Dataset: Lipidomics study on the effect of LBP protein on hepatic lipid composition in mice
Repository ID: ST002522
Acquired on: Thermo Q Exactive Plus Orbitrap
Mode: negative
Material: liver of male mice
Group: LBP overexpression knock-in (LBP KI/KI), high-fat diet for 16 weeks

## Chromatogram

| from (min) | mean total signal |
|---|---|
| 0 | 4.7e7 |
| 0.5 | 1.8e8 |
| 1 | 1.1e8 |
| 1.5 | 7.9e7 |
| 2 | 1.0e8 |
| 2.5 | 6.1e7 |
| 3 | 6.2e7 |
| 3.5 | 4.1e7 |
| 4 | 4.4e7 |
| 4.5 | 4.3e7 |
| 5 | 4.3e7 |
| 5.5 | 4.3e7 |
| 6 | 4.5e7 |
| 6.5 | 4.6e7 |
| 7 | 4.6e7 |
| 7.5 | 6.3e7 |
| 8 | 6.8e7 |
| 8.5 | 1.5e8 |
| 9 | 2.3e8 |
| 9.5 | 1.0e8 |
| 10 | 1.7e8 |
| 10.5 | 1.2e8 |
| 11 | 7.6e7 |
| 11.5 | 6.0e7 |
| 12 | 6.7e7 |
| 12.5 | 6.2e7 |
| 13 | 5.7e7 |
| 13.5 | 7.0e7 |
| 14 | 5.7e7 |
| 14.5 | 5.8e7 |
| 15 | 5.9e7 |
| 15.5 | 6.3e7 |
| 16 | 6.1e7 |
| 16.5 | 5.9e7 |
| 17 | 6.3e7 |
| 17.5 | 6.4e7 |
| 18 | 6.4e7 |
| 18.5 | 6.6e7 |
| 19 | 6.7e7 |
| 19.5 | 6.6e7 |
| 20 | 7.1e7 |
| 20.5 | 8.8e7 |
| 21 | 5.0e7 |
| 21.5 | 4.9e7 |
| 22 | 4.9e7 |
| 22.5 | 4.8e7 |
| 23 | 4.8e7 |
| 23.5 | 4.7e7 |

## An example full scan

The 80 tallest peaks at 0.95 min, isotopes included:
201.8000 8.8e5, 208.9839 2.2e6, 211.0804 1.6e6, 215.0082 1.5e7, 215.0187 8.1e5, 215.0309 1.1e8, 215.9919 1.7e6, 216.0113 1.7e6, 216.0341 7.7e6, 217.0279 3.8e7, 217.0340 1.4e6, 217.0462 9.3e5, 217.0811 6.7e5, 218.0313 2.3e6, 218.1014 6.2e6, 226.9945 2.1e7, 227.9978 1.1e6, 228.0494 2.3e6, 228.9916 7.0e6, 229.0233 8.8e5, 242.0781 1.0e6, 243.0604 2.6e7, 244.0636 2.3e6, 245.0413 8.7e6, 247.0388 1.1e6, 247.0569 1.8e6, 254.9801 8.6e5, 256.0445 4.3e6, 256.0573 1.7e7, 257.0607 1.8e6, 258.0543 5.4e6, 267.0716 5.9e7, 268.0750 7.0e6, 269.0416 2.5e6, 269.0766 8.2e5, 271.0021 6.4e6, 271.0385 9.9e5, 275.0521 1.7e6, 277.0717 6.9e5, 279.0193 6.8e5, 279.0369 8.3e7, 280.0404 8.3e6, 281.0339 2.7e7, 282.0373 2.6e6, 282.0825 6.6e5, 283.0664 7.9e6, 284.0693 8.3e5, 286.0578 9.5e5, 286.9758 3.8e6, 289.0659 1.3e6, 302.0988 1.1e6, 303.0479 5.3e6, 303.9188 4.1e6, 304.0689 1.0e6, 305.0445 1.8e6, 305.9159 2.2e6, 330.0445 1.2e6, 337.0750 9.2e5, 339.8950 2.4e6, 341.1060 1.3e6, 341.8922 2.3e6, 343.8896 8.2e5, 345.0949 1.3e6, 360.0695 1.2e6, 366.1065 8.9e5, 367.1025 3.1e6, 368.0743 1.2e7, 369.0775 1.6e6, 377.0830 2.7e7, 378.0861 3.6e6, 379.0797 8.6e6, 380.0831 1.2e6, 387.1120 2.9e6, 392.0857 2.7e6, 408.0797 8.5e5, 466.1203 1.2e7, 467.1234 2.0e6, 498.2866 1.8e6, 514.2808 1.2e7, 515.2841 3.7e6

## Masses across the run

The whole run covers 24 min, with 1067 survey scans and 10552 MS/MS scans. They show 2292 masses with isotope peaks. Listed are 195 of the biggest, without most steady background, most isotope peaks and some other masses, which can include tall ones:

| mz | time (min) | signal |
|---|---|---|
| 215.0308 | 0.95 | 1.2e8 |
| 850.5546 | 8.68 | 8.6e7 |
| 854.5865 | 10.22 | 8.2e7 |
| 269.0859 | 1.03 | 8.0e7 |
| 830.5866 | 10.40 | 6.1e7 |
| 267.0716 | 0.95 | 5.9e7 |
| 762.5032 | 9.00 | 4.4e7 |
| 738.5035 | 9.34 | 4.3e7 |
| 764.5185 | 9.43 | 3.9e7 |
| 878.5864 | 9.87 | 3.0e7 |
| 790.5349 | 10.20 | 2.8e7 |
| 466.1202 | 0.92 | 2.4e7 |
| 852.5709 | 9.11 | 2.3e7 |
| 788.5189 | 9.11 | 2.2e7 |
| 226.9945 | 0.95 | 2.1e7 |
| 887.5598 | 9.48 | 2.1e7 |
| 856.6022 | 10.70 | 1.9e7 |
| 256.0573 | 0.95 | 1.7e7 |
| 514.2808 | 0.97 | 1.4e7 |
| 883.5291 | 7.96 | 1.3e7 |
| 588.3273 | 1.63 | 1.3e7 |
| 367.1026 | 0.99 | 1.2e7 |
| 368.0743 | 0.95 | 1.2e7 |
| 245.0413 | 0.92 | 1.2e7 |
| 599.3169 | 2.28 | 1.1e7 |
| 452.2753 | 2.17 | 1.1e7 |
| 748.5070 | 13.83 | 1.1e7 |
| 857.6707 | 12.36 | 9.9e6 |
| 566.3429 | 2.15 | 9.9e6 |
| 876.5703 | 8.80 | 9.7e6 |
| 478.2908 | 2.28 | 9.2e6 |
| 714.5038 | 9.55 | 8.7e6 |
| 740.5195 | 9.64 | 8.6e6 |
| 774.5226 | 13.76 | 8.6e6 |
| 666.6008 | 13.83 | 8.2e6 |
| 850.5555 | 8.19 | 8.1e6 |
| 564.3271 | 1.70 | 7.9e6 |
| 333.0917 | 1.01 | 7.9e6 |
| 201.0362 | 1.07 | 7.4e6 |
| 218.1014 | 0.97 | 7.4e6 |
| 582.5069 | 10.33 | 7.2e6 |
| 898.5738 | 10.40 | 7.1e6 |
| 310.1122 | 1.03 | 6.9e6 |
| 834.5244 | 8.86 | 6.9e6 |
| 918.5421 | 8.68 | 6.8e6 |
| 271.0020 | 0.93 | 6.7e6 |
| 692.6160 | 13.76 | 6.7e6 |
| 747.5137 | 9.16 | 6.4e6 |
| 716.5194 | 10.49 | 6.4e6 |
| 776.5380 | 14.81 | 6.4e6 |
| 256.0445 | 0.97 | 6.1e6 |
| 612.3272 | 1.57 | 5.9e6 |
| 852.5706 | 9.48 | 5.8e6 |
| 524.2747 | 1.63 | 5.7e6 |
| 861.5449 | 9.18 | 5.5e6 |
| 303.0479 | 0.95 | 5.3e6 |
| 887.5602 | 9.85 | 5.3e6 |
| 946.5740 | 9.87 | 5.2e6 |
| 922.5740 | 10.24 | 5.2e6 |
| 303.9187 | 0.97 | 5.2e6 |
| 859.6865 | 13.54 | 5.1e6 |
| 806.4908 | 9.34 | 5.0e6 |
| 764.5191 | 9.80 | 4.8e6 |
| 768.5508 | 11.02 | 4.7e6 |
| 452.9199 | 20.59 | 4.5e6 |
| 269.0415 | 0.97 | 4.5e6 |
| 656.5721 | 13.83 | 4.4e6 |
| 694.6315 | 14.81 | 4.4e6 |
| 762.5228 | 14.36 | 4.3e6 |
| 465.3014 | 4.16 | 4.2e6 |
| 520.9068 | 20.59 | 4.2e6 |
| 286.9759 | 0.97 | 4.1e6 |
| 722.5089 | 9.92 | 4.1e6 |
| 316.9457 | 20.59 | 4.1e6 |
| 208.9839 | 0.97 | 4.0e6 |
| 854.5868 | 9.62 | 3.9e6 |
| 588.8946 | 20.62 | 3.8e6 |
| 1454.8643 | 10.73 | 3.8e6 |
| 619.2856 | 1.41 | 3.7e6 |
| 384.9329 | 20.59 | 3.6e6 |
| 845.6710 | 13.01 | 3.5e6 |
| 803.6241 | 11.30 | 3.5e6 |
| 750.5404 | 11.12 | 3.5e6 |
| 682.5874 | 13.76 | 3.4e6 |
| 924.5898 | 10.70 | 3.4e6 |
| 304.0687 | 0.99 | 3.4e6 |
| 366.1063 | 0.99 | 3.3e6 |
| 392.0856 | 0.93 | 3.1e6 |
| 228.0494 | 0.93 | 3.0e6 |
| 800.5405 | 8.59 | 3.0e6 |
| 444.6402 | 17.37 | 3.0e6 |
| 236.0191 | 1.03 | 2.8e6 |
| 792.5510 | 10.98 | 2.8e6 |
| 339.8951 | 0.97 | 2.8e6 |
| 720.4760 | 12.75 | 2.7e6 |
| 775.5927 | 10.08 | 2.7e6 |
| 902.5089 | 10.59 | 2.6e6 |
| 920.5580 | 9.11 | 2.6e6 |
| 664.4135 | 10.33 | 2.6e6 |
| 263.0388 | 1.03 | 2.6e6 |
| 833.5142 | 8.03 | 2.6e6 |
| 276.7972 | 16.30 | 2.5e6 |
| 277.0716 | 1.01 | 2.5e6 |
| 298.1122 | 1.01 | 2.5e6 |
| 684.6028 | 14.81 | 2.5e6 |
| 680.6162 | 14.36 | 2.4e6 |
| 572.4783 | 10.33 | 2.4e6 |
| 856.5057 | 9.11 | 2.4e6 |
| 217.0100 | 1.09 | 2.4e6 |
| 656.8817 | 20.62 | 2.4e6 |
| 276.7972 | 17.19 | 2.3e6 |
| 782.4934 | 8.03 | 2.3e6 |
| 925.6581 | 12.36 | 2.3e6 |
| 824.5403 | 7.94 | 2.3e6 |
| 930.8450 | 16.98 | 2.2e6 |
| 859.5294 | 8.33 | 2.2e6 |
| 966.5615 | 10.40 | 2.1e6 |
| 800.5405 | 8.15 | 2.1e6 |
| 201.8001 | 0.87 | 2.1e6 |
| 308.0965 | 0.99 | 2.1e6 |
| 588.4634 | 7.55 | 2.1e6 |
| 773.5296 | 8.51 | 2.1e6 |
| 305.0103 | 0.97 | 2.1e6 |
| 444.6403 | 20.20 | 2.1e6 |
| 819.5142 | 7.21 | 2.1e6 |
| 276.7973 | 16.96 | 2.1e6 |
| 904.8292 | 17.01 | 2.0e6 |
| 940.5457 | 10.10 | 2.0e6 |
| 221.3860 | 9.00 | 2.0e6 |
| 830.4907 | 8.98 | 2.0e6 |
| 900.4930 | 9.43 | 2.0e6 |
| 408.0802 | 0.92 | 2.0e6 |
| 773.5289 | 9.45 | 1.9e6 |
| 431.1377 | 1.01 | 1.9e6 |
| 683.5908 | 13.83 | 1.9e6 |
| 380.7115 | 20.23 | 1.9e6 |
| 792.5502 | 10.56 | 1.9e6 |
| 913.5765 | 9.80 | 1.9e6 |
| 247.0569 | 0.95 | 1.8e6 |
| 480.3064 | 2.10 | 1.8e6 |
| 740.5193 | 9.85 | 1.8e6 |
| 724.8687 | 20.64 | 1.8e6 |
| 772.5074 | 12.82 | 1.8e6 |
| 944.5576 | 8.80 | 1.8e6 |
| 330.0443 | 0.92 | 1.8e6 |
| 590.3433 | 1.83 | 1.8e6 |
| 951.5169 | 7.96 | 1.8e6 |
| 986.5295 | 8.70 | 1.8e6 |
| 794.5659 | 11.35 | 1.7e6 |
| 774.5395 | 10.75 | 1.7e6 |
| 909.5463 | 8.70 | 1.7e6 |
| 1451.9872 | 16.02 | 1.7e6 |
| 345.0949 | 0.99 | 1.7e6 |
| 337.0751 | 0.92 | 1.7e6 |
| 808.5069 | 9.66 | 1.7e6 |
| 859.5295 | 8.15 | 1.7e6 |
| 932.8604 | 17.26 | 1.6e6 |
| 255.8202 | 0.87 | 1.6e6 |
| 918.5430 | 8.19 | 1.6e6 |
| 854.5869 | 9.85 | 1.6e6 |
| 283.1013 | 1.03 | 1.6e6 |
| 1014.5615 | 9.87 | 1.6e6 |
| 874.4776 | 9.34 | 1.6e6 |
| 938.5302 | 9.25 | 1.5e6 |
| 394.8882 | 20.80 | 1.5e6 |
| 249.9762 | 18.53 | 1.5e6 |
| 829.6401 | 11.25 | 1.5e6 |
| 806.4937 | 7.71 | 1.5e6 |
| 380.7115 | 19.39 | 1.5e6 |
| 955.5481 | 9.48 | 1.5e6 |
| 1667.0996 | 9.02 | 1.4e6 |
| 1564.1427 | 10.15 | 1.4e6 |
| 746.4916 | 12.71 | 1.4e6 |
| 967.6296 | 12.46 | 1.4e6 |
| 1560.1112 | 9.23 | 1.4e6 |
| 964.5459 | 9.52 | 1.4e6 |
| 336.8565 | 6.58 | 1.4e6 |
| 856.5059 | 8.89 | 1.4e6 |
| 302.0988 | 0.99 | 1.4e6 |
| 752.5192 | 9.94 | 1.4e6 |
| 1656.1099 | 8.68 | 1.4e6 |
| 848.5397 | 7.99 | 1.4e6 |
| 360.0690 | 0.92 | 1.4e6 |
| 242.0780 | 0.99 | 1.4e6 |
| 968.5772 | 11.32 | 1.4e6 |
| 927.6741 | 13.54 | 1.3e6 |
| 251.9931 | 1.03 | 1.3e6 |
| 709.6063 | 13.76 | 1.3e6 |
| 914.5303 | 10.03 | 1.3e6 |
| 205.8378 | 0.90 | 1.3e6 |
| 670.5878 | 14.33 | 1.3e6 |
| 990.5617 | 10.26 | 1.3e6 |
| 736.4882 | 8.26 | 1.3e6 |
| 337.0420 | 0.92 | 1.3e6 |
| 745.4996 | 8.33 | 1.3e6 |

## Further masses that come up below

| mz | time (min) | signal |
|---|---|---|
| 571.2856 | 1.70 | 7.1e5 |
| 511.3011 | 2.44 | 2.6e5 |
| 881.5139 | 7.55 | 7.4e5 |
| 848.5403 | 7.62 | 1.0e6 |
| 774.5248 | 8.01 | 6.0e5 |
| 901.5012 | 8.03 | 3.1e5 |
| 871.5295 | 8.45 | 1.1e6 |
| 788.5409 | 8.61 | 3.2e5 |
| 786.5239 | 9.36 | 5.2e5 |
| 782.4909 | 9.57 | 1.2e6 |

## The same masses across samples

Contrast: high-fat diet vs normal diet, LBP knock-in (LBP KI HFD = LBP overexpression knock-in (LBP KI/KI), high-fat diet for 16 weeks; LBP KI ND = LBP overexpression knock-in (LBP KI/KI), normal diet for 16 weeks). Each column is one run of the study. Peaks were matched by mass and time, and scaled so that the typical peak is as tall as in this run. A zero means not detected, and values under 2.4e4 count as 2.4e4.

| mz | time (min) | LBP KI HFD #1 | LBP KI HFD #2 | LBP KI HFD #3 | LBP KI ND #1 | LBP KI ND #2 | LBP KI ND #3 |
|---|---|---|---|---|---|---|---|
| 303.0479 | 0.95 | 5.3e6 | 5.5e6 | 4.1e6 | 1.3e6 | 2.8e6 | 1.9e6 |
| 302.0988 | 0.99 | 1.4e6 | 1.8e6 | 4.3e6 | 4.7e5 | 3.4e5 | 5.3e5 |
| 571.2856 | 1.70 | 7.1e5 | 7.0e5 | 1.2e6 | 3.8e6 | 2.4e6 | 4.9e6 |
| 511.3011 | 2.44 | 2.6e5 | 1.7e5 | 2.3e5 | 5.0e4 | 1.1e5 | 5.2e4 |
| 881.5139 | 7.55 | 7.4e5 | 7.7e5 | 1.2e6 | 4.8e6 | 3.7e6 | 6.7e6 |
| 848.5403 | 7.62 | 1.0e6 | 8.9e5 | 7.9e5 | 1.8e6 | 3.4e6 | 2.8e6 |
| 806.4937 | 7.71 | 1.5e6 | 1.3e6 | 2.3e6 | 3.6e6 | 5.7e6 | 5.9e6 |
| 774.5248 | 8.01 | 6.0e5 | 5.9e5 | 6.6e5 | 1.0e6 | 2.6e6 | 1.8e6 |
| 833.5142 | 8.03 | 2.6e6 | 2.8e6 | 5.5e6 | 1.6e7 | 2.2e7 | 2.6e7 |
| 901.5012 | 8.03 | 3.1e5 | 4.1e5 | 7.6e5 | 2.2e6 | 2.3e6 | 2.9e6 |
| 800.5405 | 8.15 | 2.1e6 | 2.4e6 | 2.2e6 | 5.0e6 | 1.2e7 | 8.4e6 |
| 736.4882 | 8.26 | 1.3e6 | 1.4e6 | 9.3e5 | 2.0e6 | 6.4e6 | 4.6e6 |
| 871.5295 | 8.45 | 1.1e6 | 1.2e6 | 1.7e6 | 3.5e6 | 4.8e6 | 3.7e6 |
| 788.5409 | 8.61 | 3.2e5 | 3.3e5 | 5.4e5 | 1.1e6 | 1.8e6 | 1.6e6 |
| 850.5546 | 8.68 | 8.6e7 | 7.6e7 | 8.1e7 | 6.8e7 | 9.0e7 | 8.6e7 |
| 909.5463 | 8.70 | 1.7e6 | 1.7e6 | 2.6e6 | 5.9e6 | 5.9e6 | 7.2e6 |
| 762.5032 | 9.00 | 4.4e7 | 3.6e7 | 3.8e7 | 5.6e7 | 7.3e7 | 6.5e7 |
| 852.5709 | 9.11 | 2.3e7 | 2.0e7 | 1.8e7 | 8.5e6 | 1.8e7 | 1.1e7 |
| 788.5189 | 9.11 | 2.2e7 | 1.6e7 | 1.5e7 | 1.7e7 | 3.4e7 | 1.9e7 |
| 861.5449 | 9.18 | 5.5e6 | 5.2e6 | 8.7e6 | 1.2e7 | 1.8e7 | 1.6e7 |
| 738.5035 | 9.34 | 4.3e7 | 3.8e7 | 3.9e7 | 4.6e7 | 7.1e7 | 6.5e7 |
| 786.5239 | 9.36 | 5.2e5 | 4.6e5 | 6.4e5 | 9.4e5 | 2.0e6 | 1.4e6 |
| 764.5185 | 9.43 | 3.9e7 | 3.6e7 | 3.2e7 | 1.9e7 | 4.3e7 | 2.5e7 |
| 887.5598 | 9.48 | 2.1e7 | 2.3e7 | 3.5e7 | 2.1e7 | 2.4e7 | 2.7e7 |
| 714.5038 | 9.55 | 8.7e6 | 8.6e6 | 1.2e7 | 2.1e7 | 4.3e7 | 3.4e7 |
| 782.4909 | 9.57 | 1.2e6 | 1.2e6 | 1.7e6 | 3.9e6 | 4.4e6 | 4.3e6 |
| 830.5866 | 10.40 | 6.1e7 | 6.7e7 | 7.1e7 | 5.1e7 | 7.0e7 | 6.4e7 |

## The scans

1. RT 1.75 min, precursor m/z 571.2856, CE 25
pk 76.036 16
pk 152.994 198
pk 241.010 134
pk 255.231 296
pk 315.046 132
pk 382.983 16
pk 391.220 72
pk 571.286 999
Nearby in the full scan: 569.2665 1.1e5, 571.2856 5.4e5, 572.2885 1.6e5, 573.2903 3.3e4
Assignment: Level 3: LPI 16:0 | C25H49O12P | [M-H]-. The spectrum gives chain length, not branching or attachment site.
Fragment ions: 571.286 = C25H48O12P- (precursor) | 315.046 = C9H16O10P- | 255.231 = C16H31O2- | 241.010 = C6H10O8P- | 152.994 = C3H6O5P-

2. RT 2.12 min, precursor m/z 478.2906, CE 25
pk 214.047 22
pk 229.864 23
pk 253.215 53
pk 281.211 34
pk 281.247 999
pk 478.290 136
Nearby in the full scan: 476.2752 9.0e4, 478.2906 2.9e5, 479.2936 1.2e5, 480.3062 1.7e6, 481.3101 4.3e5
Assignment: lysophosphatidylethanolamine; LPE 18:1; C23H46NO7P; [M-H]-. Double-bond position and branching are not determined.
Fragment ions: 478.290 = C23H45NO7P- (precursor) | 281.247 = C18H33O2- | 253.215 = C16H29O2-

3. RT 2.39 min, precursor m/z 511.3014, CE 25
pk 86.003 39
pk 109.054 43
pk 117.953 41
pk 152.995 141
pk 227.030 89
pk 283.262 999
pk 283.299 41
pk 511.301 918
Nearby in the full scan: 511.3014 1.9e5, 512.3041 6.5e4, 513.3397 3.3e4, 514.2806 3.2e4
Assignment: Lipid: LPG 18:0 (C24H49O9P, [M-H]-). Branching and the place of the chain on the backbone are not determined.
Fragment ions: 511.301 = C24H48O9P- (precursor) | 283.299 = C19H39O- | 283.262 = C18H35O2- | 227.030 = C6H12O7P- | 152.995 = C3H6O5P-

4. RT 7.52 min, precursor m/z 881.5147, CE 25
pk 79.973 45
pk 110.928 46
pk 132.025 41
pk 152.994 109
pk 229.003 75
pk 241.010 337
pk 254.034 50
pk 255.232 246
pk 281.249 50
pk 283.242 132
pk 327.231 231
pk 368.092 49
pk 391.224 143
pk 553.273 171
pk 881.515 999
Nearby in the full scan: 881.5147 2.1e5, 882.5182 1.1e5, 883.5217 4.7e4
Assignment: PI 16:0_22:6, C47H79O13P, [M-H]-; phosphatidylinositol by its class-specific fragments. Double-bond positions are not determined.
Fragment ions: 881.515 = C47H78O13P- (precursor) | 553.273 = C25H46O11P- | 391.224 = C26H31O3- | 327.231 = C22H31O2- | 283.242 = C21H31- | 255.232 = C16H31O2- | 254.034 = C11H11O5P-• | 241.010 = C6H10O8P- | 152.994 = C3H6O5P-

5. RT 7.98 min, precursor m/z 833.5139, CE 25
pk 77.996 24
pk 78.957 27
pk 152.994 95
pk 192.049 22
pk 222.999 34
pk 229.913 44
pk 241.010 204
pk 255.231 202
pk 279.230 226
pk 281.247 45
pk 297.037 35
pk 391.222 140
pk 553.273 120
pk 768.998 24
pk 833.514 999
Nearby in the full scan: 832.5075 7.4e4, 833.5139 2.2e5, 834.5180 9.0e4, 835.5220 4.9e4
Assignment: Lipid: PI 16:0_18:2 (C43H79O13P, [M-H]-).
Fragment ions: 833.514 = C43H78O13P- (precursor) | 553.273 = C25H46O11P- | 391.222 = C19H36O6P- | 297.037 = C9H14O9P- | 281.247 = C18H33O2- | 279.230 = C18H31O2- | 255.231 = C16H31O2- | 241.010 = C6H10O8P- | 222.999 = C6H8O7P- | 152.994 = C3H6O5P-

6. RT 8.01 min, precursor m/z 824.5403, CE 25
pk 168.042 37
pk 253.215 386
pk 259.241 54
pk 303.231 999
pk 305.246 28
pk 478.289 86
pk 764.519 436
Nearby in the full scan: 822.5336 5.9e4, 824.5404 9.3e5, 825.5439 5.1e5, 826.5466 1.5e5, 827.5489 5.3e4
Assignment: [M+HCOO]- of PC 16:1_20:4, C44H78NO8P (rule-based lipid annotation). Chain lengths come from the fragments; sn-positions and double-bond positions are open.
Fragment ions: 764.519 = C43H75NO8P- (loss of C2H4O2) | 478.289 = C23H45NO7P- | 303.231 = C20H31O2- | 259.241 = C19H31- | 253.215 = C16H29O2-

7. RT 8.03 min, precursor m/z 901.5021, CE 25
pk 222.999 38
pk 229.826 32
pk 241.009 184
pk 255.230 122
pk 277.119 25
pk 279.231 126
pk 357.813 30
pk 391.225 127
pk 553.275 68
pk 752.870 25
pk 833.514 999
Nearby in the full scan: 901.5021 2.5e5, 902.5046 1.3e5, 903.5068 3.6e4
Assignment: Appears at about the same time as scan 5, and together they fit one molecule, C43H79O13P, as [M-H]- there and [M-H+HCOONa]- here. [M-H+HCOONa]- of PI 34:2, C43H79O13P. This ion alone may not settle the call. (p = 0.91).
Fragment ions: 833.514 = C43H78O13P- (loss of CHNaO2) | 553.275 = C25H46O11P- | 391.225 = C26H31O3- | 279.231 = C18H31O2- | 255.230 = C16H31O2-

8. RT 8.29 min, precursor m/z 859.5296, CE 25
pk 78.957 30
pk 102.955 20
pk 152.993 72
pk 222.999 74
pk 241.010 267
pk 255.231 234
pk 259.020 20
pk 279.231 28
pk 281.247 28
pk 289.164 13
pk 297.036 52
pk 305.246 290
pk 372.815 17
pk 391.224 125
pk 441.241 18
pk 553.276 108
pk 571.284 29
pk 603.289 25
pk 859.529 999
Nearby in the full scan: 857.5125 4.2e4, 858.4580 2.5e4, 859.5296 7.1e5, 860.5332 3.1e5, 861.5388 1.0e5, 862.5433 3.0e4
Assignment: [M-H]- of PI 16:0_20:3, C45H81O13P (rule-based lipid annotation).
Fragment ions: 859.529 = C45H80O13P- (precursor) | 603.289 = C29H48O11P- | 571.284 = C25H48O12P- | 553.276 = C25H46O11P- | 441.241 = C30H33O3- | 305.246 = C20H33O2- | 297.036 = C9H14O9P- | 289.164 = C14H25O6- | 281.247 = C18H33O2- | 279.231 = C18H31O2- | 259.020 = C6H12O9P- | 255.231 = C16H31O2- | 241.010 = C6H10O8P- | 222.999 = C6H8O7P-

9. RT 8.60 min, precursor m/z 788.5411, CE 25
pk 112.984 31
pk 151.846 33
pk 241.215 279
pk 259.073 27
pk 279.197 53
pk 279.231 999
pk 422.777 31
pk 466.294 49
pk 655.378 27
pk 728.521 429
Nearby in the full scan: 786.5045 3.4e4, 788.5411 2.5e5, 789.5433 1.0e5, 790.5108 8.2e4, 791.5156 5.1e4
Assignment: [M+HCOO]- of PC 15:0_18:2, C41H78NO8P (rule-based lipid annotation).
Fragment ions: 279.231 = C18H31O2- | 241.215 = C15H29O2-

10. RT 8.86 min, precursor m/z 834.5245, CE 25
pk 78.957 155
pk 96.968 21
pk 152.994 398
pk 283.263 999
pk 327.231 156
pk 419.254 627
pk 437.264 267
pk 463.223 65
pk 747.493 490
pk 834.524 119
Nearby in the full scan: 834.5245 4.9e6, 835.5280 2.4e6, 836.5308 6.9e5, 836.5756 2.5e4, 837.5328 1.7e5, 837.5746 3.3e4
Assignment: PS 18:0_22:6, C46H78NO10P, [M-H]-; phosphatidylserine by its class-specific fragments.
Fragment ions: 834.524 = C46H77NO10P- (precursor) | 747.493 = C43H72O8P- (loss of C3H5NO2) | 463.223 = C25H36O6P- | 437.264 = C21H42O7P- | 419.254 = C21H40O6P- | 327.231 = C22H31O2- | 283.263 = C18H35O2- | 152.994 = C3H6O5P-

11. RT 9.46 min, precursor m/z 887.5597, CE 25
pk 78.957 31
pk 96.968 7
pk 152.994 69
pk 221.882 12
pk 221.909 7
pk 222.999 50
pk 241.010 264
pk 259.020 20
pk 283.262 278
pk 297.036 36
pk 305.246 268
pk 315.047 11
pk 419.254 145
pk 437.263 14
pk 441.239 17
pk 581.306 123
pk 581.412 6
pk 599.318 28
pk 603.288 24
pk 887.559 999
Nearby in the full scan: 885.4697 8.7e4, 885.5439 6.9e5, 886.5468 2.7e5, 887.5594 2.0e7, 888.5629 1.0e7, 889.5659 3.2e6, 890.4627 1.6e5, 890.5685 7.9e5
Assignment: Lipid: PI 18:0_20:3 (C47H85O13P, [M-H]-). Double-bond positions are not determined.
Fragment ions: 887.559 = C47H84O13P- (precursor) | 603.288 = C29H48O11P- | 599.318 = C27H52O12P- | 581.306 = C27H50O11P- | 441.239 = C23H38O6P- | 437.263 = C21H42O7P- | 419.254 = C21H40O6P- | 305.246 = C20H33O2- | 297.036 = C9H14O9P- | 283.262 = C18H35O2- | 259.020 = C6H12O9P- | 241.010 = C6H10O8P- | 222.999 = C6H8O7P- | 152.994 = C3H6O5P-

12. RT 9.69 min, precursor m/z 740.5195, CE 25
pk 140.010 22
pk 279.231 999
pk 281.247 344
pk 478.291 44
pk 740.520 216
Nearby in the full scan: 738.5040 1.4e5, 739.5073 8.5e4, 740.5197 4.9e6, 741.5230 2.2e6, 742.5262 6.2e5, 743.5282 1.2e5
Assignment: PE 18:1_18:2, C41H76NO8P, [M-H]-; phosphatidylethanolamine by its class-specific fragments. Double-bond positions are not determined.
Fragment ions: 740.520 = C41H75NO8P- (precursor) | 478.291 = C23H45NO7P- | 281.247 = C18H33O2- | 279.231 = C18H31O2-

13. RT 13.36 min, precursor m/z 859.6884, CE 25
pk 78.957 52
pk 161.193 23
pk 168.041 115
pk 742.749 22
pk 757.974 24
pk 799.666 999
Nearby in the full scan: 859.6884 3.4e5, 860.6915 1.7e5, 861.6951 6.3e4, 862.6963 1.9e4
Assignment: Level 3: SM 42:1;O2 | C47H95N2O6P | [M+HCOO]-. Sum composition; the individual chains are not resolved.
Fragment ions: 799.666 = C46H92N2O6P- (loss of C2H4O2) | 168.041 = C4H11NO4P-

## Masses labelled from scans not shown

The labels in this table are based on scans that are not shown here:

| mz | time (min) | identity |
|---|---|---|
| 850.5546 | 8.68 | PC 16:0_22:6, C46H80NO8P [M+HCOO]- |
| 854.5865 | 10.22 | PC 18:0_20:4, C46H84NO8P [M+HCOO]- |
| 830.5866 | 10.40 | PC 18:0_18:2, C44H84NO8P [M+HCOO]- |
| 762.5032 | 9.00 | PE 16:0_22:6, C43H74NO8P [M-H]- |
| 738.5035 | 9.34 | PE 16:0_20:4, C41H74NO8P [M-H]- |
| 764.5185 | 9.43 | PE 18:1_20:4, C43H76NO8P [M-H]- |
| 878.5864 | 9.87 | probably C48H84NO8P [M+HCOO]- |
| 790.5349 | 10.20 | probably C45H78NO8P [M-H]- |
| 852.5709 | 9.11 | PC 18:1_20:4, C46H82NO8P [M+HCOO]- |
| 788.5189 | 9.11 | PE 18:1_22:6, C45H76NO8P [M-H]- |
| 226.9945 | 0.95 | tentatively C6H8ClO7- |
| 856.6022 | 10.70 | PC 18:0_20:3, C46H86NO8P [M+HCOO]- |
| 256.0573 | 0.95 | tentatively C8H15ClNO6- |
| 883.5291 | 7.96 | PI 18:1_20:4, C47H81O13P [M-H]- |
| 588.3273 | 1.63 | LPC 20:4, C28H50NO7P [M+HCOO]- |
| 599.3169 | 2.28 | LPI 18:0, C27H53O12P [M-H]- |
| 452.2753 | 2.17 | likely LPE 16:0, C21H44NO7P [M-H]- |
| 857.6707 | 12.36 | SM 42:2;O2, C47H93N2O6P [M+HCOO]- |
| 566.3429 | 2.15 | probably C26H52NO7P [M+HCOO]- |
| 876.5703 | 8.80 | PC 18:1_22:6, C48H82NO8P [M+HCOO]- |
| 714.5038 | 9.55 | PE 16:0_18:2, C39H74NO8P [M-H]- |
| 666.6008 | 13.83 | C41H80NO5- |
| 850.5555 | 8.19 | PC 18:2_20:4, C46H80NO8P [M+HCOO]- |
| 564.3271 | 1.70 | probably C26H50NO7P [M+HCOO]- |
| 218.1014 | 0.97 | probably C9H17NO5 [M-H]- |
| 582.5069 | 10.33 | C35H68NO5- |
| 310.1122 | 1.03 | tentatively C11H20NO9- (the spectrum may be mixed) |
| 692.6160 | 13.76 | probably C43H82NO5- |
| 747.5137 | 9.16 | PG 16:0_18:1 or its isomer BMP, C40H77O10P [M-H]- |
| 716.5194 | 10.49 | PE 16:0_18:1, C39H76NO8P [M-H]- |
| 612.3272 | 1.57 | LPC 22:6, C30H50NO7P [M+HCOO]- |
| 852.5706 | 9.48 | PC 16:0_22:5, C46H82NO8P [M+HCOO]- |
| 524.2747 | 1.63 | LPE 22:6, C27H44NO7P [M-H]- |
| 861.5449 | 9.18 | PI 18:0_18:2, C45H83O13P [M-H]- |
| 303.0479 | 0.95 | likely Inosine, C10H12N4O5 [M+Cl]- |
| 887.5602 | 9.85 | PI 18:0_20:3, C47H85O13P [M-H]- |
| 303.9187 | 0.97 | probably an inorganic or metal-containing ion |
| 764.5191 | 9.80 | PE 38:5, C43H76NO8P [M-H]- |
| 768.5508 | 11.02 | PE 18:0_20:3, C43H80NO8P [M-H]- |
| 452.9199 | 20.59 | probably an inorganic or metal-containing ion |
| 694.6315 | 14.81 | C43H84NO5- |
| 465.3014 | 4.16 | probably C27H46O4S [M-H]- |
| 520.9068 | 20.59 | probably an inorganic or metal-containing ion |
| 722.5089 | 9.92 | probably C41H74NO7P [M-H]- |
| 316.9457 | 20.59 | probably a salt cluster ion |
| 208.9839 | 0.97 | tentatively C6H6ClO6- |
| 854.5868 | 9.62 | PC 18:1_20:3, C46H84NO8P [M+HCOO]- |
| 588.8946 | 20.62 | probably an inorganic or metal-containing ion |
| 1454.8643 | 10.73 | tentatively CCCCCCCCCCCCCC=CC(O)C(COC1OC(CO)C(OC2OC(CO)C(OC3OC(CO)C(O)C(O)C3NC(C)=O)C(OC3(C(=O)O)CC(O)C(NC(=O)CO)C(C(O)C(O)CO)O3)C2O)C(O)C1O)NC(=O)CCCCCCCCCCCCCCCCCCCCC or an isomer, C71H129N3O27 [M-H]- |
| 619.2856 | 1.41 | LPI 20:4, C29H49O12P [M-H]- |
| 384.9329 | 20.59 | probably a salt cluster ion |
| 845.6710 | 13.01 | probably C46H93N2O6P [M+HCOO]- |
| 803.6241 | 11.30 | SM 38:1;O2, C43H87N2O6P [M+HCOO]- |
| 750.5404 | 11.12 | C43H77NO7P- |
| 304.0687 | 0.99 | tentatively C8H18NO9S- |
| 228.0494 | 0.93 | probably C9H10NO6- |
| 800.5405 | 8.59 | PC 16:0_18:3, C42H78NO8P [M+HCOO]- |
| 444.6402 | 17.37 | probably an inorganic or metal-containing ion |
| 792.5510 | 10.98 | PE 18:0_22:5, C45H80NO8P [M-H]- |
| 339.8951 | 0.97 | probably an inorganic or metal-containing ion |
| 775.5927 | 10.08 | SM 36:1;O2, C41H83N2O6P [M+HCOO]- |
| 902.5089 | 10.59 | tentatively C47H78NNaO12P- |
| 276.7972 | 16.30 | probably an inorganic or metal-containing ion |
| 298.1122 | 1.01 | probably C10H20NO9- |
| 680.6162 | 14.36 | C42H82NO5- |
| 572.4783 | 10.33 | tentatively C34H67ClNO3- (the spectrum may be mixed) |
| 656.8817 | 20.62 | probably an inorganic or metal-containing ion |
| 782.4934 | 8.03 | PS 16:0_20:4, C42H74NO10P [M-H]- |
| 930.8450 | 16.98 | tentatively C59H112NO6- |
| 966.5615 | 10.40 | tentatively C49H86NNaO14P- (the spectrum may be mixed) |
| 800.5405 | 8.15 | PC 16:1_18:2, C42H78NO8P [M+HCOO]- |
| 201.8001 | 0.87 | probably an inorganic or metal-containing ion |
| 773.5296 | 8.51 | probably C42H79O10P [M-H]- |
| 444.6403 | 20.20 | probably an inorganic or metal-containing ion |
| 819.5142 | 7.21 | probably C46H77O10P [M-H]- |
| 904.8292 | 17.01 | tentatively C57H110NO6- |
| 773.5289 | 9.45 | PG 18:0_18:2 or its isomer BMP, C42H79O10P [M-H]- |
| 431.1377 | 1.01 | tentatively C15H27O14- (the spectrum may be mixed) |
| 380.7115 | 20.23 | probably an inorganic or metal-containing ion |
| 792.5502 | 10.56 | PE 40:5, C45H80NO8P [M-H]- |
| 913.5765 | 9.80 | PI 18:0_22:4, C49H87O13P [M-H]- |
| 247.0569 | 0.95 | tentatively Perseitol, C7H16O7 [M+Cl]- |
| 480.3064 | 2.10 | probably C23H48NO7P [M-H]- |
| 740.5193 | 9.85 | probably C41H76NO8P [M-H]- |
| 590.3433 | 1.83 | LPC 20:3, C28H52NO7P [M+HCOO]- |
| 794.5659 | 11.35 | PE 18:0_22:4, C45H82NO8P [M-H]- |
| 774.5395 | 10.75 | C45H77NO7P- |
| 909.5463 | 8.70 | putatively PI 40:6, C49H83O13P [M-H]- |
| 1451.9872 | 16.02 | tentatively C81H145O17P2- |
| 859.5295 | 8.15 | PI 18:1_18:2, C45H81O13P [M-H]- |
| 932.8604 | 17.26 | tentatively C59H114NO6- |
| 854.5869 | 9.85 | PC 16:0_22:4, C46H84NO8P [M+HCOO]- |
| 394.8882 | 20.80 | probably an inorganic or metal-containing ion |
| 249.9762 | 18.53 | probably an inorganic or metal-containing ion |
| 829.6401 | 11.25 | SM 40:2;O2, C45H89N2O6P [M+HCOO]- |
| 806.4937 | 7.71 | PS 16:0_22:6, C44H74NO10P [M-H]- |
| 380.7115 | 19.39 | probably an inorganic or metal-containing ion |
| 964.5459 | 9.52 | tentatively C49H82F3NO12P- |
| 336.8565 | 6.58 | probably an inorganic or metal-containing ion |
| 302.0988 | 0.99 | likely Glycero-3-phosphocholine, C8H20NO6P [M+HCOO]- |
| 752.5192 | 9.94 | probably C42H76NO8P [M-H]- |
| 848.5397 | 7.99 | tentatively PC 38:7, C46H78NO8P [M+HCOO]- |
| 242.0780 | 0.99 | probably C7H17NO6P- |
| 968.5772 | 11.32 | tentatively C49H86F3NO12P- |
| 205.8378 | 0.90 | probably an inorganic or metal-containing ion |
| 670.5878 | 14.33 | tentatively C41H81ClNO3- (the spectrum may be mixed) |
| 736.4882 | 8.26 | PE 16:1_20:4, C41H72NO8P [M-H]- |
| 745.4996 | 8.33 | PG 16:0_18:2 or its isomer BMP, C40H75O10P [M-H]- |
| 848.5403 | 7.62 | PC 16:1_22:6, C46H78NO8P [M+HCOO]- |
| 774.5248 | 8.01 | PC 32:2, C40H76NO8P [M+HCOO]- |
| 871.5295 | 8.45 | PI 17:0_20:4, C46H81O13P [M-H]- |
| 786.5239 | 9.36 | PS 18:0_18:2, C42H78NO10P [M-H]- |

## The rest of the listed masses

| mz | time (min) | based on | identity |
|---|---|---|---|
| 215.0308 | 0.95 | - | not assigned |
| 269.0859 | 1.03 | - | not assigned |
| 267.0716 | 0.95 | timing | probably [M-H]- of the molecule that gives 303.0479 (likely Inosine) |
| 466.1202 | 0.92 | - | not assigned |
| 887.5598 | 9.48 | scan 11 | PI 18:0_20:3, C47H85O13P [M-H]- |
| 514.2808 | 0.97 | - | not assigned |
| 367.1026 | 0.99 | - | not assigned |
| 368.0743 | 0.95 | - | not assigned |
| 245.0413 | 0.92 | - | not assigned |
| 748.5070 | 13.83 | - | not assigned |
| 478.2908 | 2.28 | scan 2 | LPE 18:1, C23H46NO7P [M-H]- |
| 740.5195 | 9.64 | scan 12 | PE 18:1_18:2, C41H76NO8P [M-H]- |
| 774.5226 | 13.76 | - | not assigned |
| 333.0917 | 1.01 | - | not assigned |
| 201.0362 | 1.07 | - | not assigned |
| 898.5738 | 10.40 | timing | probably [M+HCOO+HCOONa]- of the molecule that gives 830.5866 (PC 18:0_18:2) |
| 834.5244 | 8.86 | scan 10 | PS 18:0_22:6, C46H78NO10P [M-H]- |
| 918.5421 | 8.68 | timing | probably [M+HCOO+HCOONa]- of the molecule that gives 850.5546 (PC 16:0_22:6) |
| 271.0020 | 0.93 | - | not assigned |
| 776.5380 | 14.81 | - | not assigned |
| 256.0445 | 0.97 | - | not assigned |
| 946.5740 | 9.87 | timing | probably [M+HCOO+HCOONa]- of the molecule that gives 878.5864 (C48H84NO8P) |
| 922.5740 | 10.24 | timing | probably [M+HCOO+HCOONa]- of the molecule that gives 854.5865 (PC 18:0_20:4) |
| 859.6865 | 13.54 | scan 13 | SM 42:1;O2, C47H95N2O6P [M+HCOO]- |
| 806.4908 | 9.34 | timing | probably [M-H+HCOONa]- of the molecule that gives 738.5035 (PE 16:0_20:4) |
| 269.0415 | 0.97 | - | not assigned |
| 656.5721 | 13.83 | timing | probably [M+Cl]- of the molecule that gives 666.6008 (C40H79NO3) |
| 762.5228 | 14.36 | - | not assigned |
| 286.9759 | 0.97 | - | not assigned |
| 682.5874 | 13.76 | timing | probably [M+Cl]- of the molecule that gives 692.6160 (C42H81NO3) |
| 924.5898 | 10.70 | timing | probably [M+HCOO+HCOONa]- of the molecule that gives 856.6022 (PC 18:0_20:3) |
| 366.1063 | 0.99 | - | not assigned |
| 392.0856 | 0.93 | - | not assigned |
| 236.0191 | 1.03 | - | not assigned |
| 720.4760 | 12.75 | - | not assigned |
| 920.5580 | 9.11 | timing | probably [M+HCOO+HCOONa]- of the molecule that gives 852.5709 (PC 18:1_20:4) |
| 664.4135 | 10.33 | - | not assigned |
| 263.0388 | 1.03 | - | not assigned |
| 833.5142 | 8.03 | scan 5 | PI 16:0_18:2, C43H79O13P [M-H]- |
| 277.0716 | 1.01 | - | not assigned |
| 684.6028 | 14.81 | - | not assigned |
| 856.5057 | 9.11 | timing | probably [M-H+HCOONa]- of the molecule that gives 788.5189 (PE 18:1_22:6) |
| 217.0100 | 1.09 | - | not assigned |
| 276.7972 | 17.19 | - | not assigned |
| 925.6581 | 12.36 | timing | probably [M+HCOO+HCOONa]- of the molecule that gives 857.6707 (SM 42:2;O2) |
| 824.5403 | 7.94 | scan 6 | PC 16:1_20:4, C44H78NO8P [M+HCOO]- |
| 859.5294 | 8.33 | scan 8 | PI 16:0_20:3, C45H81O13P [M-H]- |
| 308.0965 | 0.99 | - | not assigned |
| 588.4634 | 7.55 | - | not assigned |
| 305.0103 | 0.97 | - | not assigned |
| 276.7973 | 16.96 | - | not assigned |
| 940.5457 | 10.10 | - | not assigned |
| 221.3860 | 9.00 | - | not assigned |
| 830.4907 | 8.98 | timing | probably [M-H+HCOONa]- of the molecule that gives 762.5032 (PE 16:0_22:6) |
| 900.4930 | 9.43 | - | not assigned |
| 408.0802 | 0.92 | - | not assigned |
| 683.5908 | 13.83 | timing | probably [M+NO3]- of the molecule that gives 666.6008 (C40H79NO3) |
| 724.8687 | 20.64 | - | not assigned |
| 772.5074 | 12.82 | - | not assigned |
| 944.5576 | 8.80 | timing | probably [M+HCOO+HCOONa]- of the molecule that gives 876.5703 (PC 18:1_22:6) |
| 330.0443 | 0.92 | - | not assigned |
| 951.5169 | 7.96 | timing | probably [M-H+HCOONa]- of the molecule that gives 883.5291 (PI 18:1_20:4) |
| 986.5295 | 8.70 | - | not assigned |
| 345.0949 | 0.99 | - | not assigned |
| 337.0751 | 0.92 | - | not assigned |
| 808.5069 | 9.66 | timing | probably [M-H+HCOONa]- of the molecule that gives 740.5195 (PE 18:1_18:2) |
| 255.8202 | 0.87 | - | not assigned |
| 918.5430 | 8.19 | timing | probably [M+HCOO+HCOONa]- of the molecule that gives 850.5555 (PC 18:2_20:4) |
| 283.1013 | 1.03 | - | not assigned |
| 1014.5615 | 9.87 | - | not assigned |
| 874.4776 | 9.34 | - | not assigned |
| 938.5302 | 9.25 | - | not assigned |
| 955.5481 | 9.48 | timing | probably [M-H+HCOONa]- of the molecule that gives 887.5598 (PI 18:0_20:3) |
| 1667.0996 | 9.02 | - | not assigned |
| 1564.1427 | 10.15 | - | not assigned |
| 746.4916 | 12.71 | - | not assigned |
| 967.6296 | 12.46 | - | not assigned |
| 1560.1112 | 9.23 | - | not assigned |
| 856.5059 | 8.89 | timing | probably [M+Na-2H]- of the molecule that gives 834.5244 (PS 18:0_22:6) |
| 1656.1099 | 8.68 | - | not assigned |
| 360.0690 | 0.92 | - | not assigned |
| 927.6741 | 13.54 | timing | probably [M+HCOO+HCOONa]- of the molecule that gives 859.6865 (SM 42:1;O2) |
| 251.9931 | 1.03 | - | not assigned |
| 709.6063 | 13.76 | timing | probably [M+NO3]- of the molecule that gives 692.6160 (C42H81NO3) |
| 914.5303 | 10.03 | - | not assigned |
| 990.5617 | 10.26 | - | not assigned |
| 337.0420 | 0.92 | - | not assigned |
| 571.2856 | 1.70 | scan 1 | LPI 16:0, C25H49O12P [M-H]- |
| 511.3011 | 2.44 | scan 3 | LPG 18:0, C24H49O9P [M-H]- |
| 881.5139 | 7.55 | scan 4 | PI 16:0_22:6, C47H79O13P [M-H]- |
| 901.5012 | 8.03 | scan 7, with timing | probably [M-H+HCOONa]- of the molecule that gives 833.5142 (PI 16:0_18:2) |
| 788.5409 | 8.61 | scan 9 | PC 15:0_18:2, C41H78NO8P [M+HCOO]- |
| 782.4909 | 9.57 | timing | probably [M-H+HCOONa]- of the molecule that gives 714.5038 (PE 16:0_18:2) |

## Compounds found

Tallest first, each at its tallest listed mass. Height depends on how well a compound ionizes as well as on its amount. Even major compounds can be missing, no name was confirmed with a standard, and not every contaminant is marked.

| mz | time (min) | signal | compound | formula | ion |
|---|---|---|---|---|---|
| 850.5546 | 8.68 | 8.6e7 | PC 16:0_22:6 | C46H80NO8P | [M+HCOO]- |
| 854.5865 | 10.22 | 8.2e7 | PC 18:0_20:4 | C46H84NO8P | [M+HCOO]- |
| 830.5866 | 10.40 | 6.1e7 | PC 18:0_18:2 | C44H84NO8P | [M+HCOO]- |
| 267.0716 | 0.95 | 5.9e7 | likely Inosine | C10H12N4O5 | probably [M-H]- |
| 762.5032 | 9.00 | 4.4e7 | PE 16:0_22:6 | C43H74NO8P | [M-H]- |
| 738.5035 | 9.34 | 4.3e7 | PE 16:0_20:4 | C41H74NO8P | [M-H]- |
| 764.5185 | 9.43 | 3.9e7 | PE 18:1_20:4 | C43H76NO8P | [M-H]- |
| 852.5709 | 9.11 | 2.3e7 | PC 18:1_20:4 | C46H82NO8P | [M+HCOO]- |
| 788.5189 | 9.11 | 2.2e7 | PE 18:1_22:6 | C45H76NO8P | [M-H]- |
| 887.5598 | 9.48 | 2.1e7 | PI 18:0_20:3 | C47H85O13P | [M-H]- |
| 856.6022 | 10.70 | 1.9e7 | PC 18:0_20:3 | C46H86NO8P | [M+HCOO]- |
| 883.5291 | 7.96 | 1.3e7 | PI 18:1_20:4 | C47H81O13P | [M-H]- |
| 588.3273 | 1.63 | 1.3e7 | LPC 20:4 | C28H50NO7P | [M+HCOO]- |
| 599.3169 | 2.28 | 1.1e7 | LPI 18:0 | C27H53O12P | [M-H]- |
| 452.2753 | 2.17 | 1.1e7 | likely LPE 16:0 | C21H44NO7P | [M-H]- |
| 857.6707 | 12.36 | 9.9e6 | SM 42:2;O2 | C47H93N2O6P | [M+HCOO]- |
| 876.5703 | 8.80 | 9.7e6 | PC 18:1_22:6 | C48H82NO8P | [M+HCOO]- |
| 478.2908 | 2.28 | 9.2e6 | LPE 18:1 | C23H46NO7P | [M-H]- |
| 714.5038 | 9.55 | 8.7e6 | PE 16:0_18:2 | C39H74NO8P | [M-H]- |
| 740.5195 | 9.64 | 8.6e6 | PE 18:1_18:2 | C41H76NO8P | [M-H]- |
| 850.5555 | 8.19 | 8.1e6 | PC 18:2_20:4 | C46H80NO8P | [M+HCOO]- |
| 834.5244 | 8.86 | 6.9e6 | PS 18:0_22:6 | C46H78NO10P | [M-H]- |
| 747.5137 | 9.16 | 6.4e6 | PG 16:0_18:1 or its isomer BMP | C40H77O10P | [M-H]- |
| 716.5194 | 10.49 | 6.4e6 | PE 16:0_18:1 | C39H76NO8P | [M-H]- |
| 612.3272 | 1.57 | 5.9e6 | LPC 22:6 | C30H50NO7P | [M+HCOO]- |
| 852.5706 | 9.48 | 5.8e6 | PC 16:0_22:5 | C46H82NO8P | [M+HCOO]- |
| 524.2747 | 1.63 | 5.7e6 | LPE 22:6 | C27H44NO7P | [M-H]- |
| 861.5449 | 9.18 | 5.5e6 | PI 18:0_18:2 | C45H83O13P | [M-H]- |
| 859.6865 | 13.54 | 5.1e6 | SM 42:1;O2 | C47H95N2O6P | [M+HCOO]- |
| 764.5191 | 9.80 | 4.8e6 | PE 38:5 | C43H76NO8P | [M-H]- |
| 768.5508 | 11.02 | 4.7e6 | PE 18:0_20:3 | C43H80NO8P | [M-H]- |
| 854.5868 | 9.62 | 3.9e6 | PC 18:1_20:3 | C46H84NO8P | [M+HCOO]- |
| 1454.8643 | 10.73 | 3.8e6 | tentatively CCCCCCCCCCCCCC=CC(O)C(COC1OC(CO)C(OC2OC(CO)C(OC3OC(CO)C(O)C(O)C3NC(C)=O)C(OC3(C(=O)O)CC(O)C(NC(=O)CO)C(C(O)C(O)CO)O3)C2O)C(O)C1O)NC(=O)CCCCCCCCCCCCCCCCCCCCC or an isomer | C71H129N3O27 | [M-H]- |
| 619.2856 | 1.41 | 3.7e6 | LPI 20:4 | C29H49O12P | [M-H]- |
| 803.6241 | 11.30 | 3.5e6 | SM 38:1;O2 | C43H87N2O6P | [M+HCOO]- |
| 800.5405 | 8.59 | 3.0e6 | PC 16:0_18:3 | C42H78NO8P | [M+HCOO]- |
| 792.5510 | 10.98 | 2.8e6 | PE 18:0_22:5 | C45H80NO8P | [M-H]- |
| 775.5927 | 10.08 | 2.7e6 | SM 36:1;O2 | C41H83N2O6P | [M+HCOO]- |
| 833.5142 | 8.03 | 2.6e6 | PI 16:0_18:2 | C43H79O13P | [M-H]- |
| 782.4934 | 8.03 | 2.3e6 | PS 16:0_20:4 | C42H74NO10P | [M-H]- |
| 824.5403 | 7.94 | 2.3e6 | PC 16:1_20:4 | C44H78NO8P | [M+HCOO]- |
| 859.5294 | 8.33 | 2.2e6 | PI 16:0_20:3 | C45H81O13P | [M-H]- |
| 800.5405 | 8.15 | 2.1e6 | PC 16:1_18:2 | C42H78NO8P | [M+HCOO]- |

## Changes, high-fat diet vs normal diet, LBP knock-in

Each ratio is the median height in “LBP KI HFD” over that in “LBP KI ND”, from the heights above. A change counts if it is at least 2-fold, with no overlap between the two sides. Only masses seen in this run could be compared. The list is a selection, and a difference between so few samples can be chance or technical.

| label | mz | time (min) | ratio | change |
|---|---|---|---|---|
| LPG 18:0, C24H49O9P [M-H]- | 511.3011 | 2.44 | 4.4 | more in LBP KI HFD |
| likely Glycero-3-phosphocholine, C8H20NO6P [M+HCOO]- | 302.0988 | 0.99 | 3.8 | more in LBP KI HFD |
| likely Inosine, C10H12N4O5 [M+Cl]- | 303.0479 | 0.95 | 2.8 | more in LBP KI HFD |
| PC 18:1_20:4, C46H82NO8P [M+HCOO]- | 852.5709 | 9.11 | 1.8 | not clearly different |
| PE 18:1_20:4, C43H76NO8P [M-H]- | 764.5185 | 9.43 | 1.4 | not clearly different |
| PC 18:0_18:2, C44H84NO8P [M+HCOO]- | 830.5866 | 10.40 | 1 | not clearly different |
| PI 18:0_20:3, C47H85O13P [M-H]- | 887.5598 | 9.48 | 0.96 | not clearly different |
| PC 16:0_22:6, C46H80NO8P [M+HCOO]- | 850.5546 | 8.68 | 0.94 | not clearly different |
| PE 18:1_22:6, C45H76NO8P [M-H]- | 788.5189 | 9.11 | 0.84 | not clearly different |
| PE 16:0_20:4, C41H74NO8P [M-H]- | 738.5035 | 9.34 | 0.6 | not clearly different |
| PE 16:0_22:6, C43H74NO8P [M-H]- | 762.5032 | 9.00 | 0.58 | not clearly different |
| PS 18:0_18:2, C42H78NO10P [M-H]- | 786.5239 | 9.36 | 0.37 | less in LBP KI HFD |
| PI 18:0_18:2, C45H83O13P [M-H]- | 861.5449 | 9.18 | 0.34 | less in LBP KI HFD |
| PC 32:2, C40H76NO8P [M+HCOO]- | 774.5248 | 8.01 | 0.33 | less in LBP KI HFD |
| PI 17:0_20:4, C46H81O13P [M-H]- | 871.5295 | 8.45 | 0.32 | less in LBP KI HFD |
| PC 16:1_22:6, C46H78NO8P [M+HCOO]- | 848.5403 | 7.62 | 0.32 | less in LBP KI HFD |
| putatively PI 40:6, C49H83O13P [M-H]- | 909.5463 | 8.70 | 0.29 | less in LBP KI HFD |
| PE 16:1_20:4, C41H72NO8P [M-H]- | 736.4882 | 8.26 | 0.28 | less in LBP KI HFD |
| probably [M-H+HCOONa]- of the molecule that gives 714.5038 (PE 16:0_18:2) | 782.4909 | 9.57 | 0.28 | less in LBP KI HFD |
| PS 16:0_22:6, C44H74NO10P [M-H]- | 806.4937 | 7.71 | 0.26 | less in LBP KI HFD |
| PC 16:1_18:2, C42H78NO8P [M+HCOO]- | 800.5405 | 8.15 | 0.26 | less in LBP KI HFD |
| PE 16:0_18:2, C39H74NO8P [M-H]- | 714.5038 | 9.55 | 0.26 | less in LBP KI HFD |
| PC 15:0_18:2, C41H78NO8P [M+HCOO]- | 788.5409 | 8.61 | 0.21 | less in LBP KI HFD |
| LPI 16:0, C25H49O12P [M-H]- | 571.2856 | 1.70 | 0.19 | less in LBP KI HFD |
| probably [M-H+HCOONa]- of the molecule that gives 833.5142 (PI 16:0_18:2) | 901.5012 | 8.03 | 0.18 | less in LBP KI HFD |
| PI 16:0_22:6, C47H79O13P [M-H]- | 881.5139 | 7.55 | 0.16 | less in LBP KI HFD |
| PI 16:0_18:2, C43H79O13P [M-H]- | 833.5142 | 8.03 | 0.13 | less in LBP KI HFD |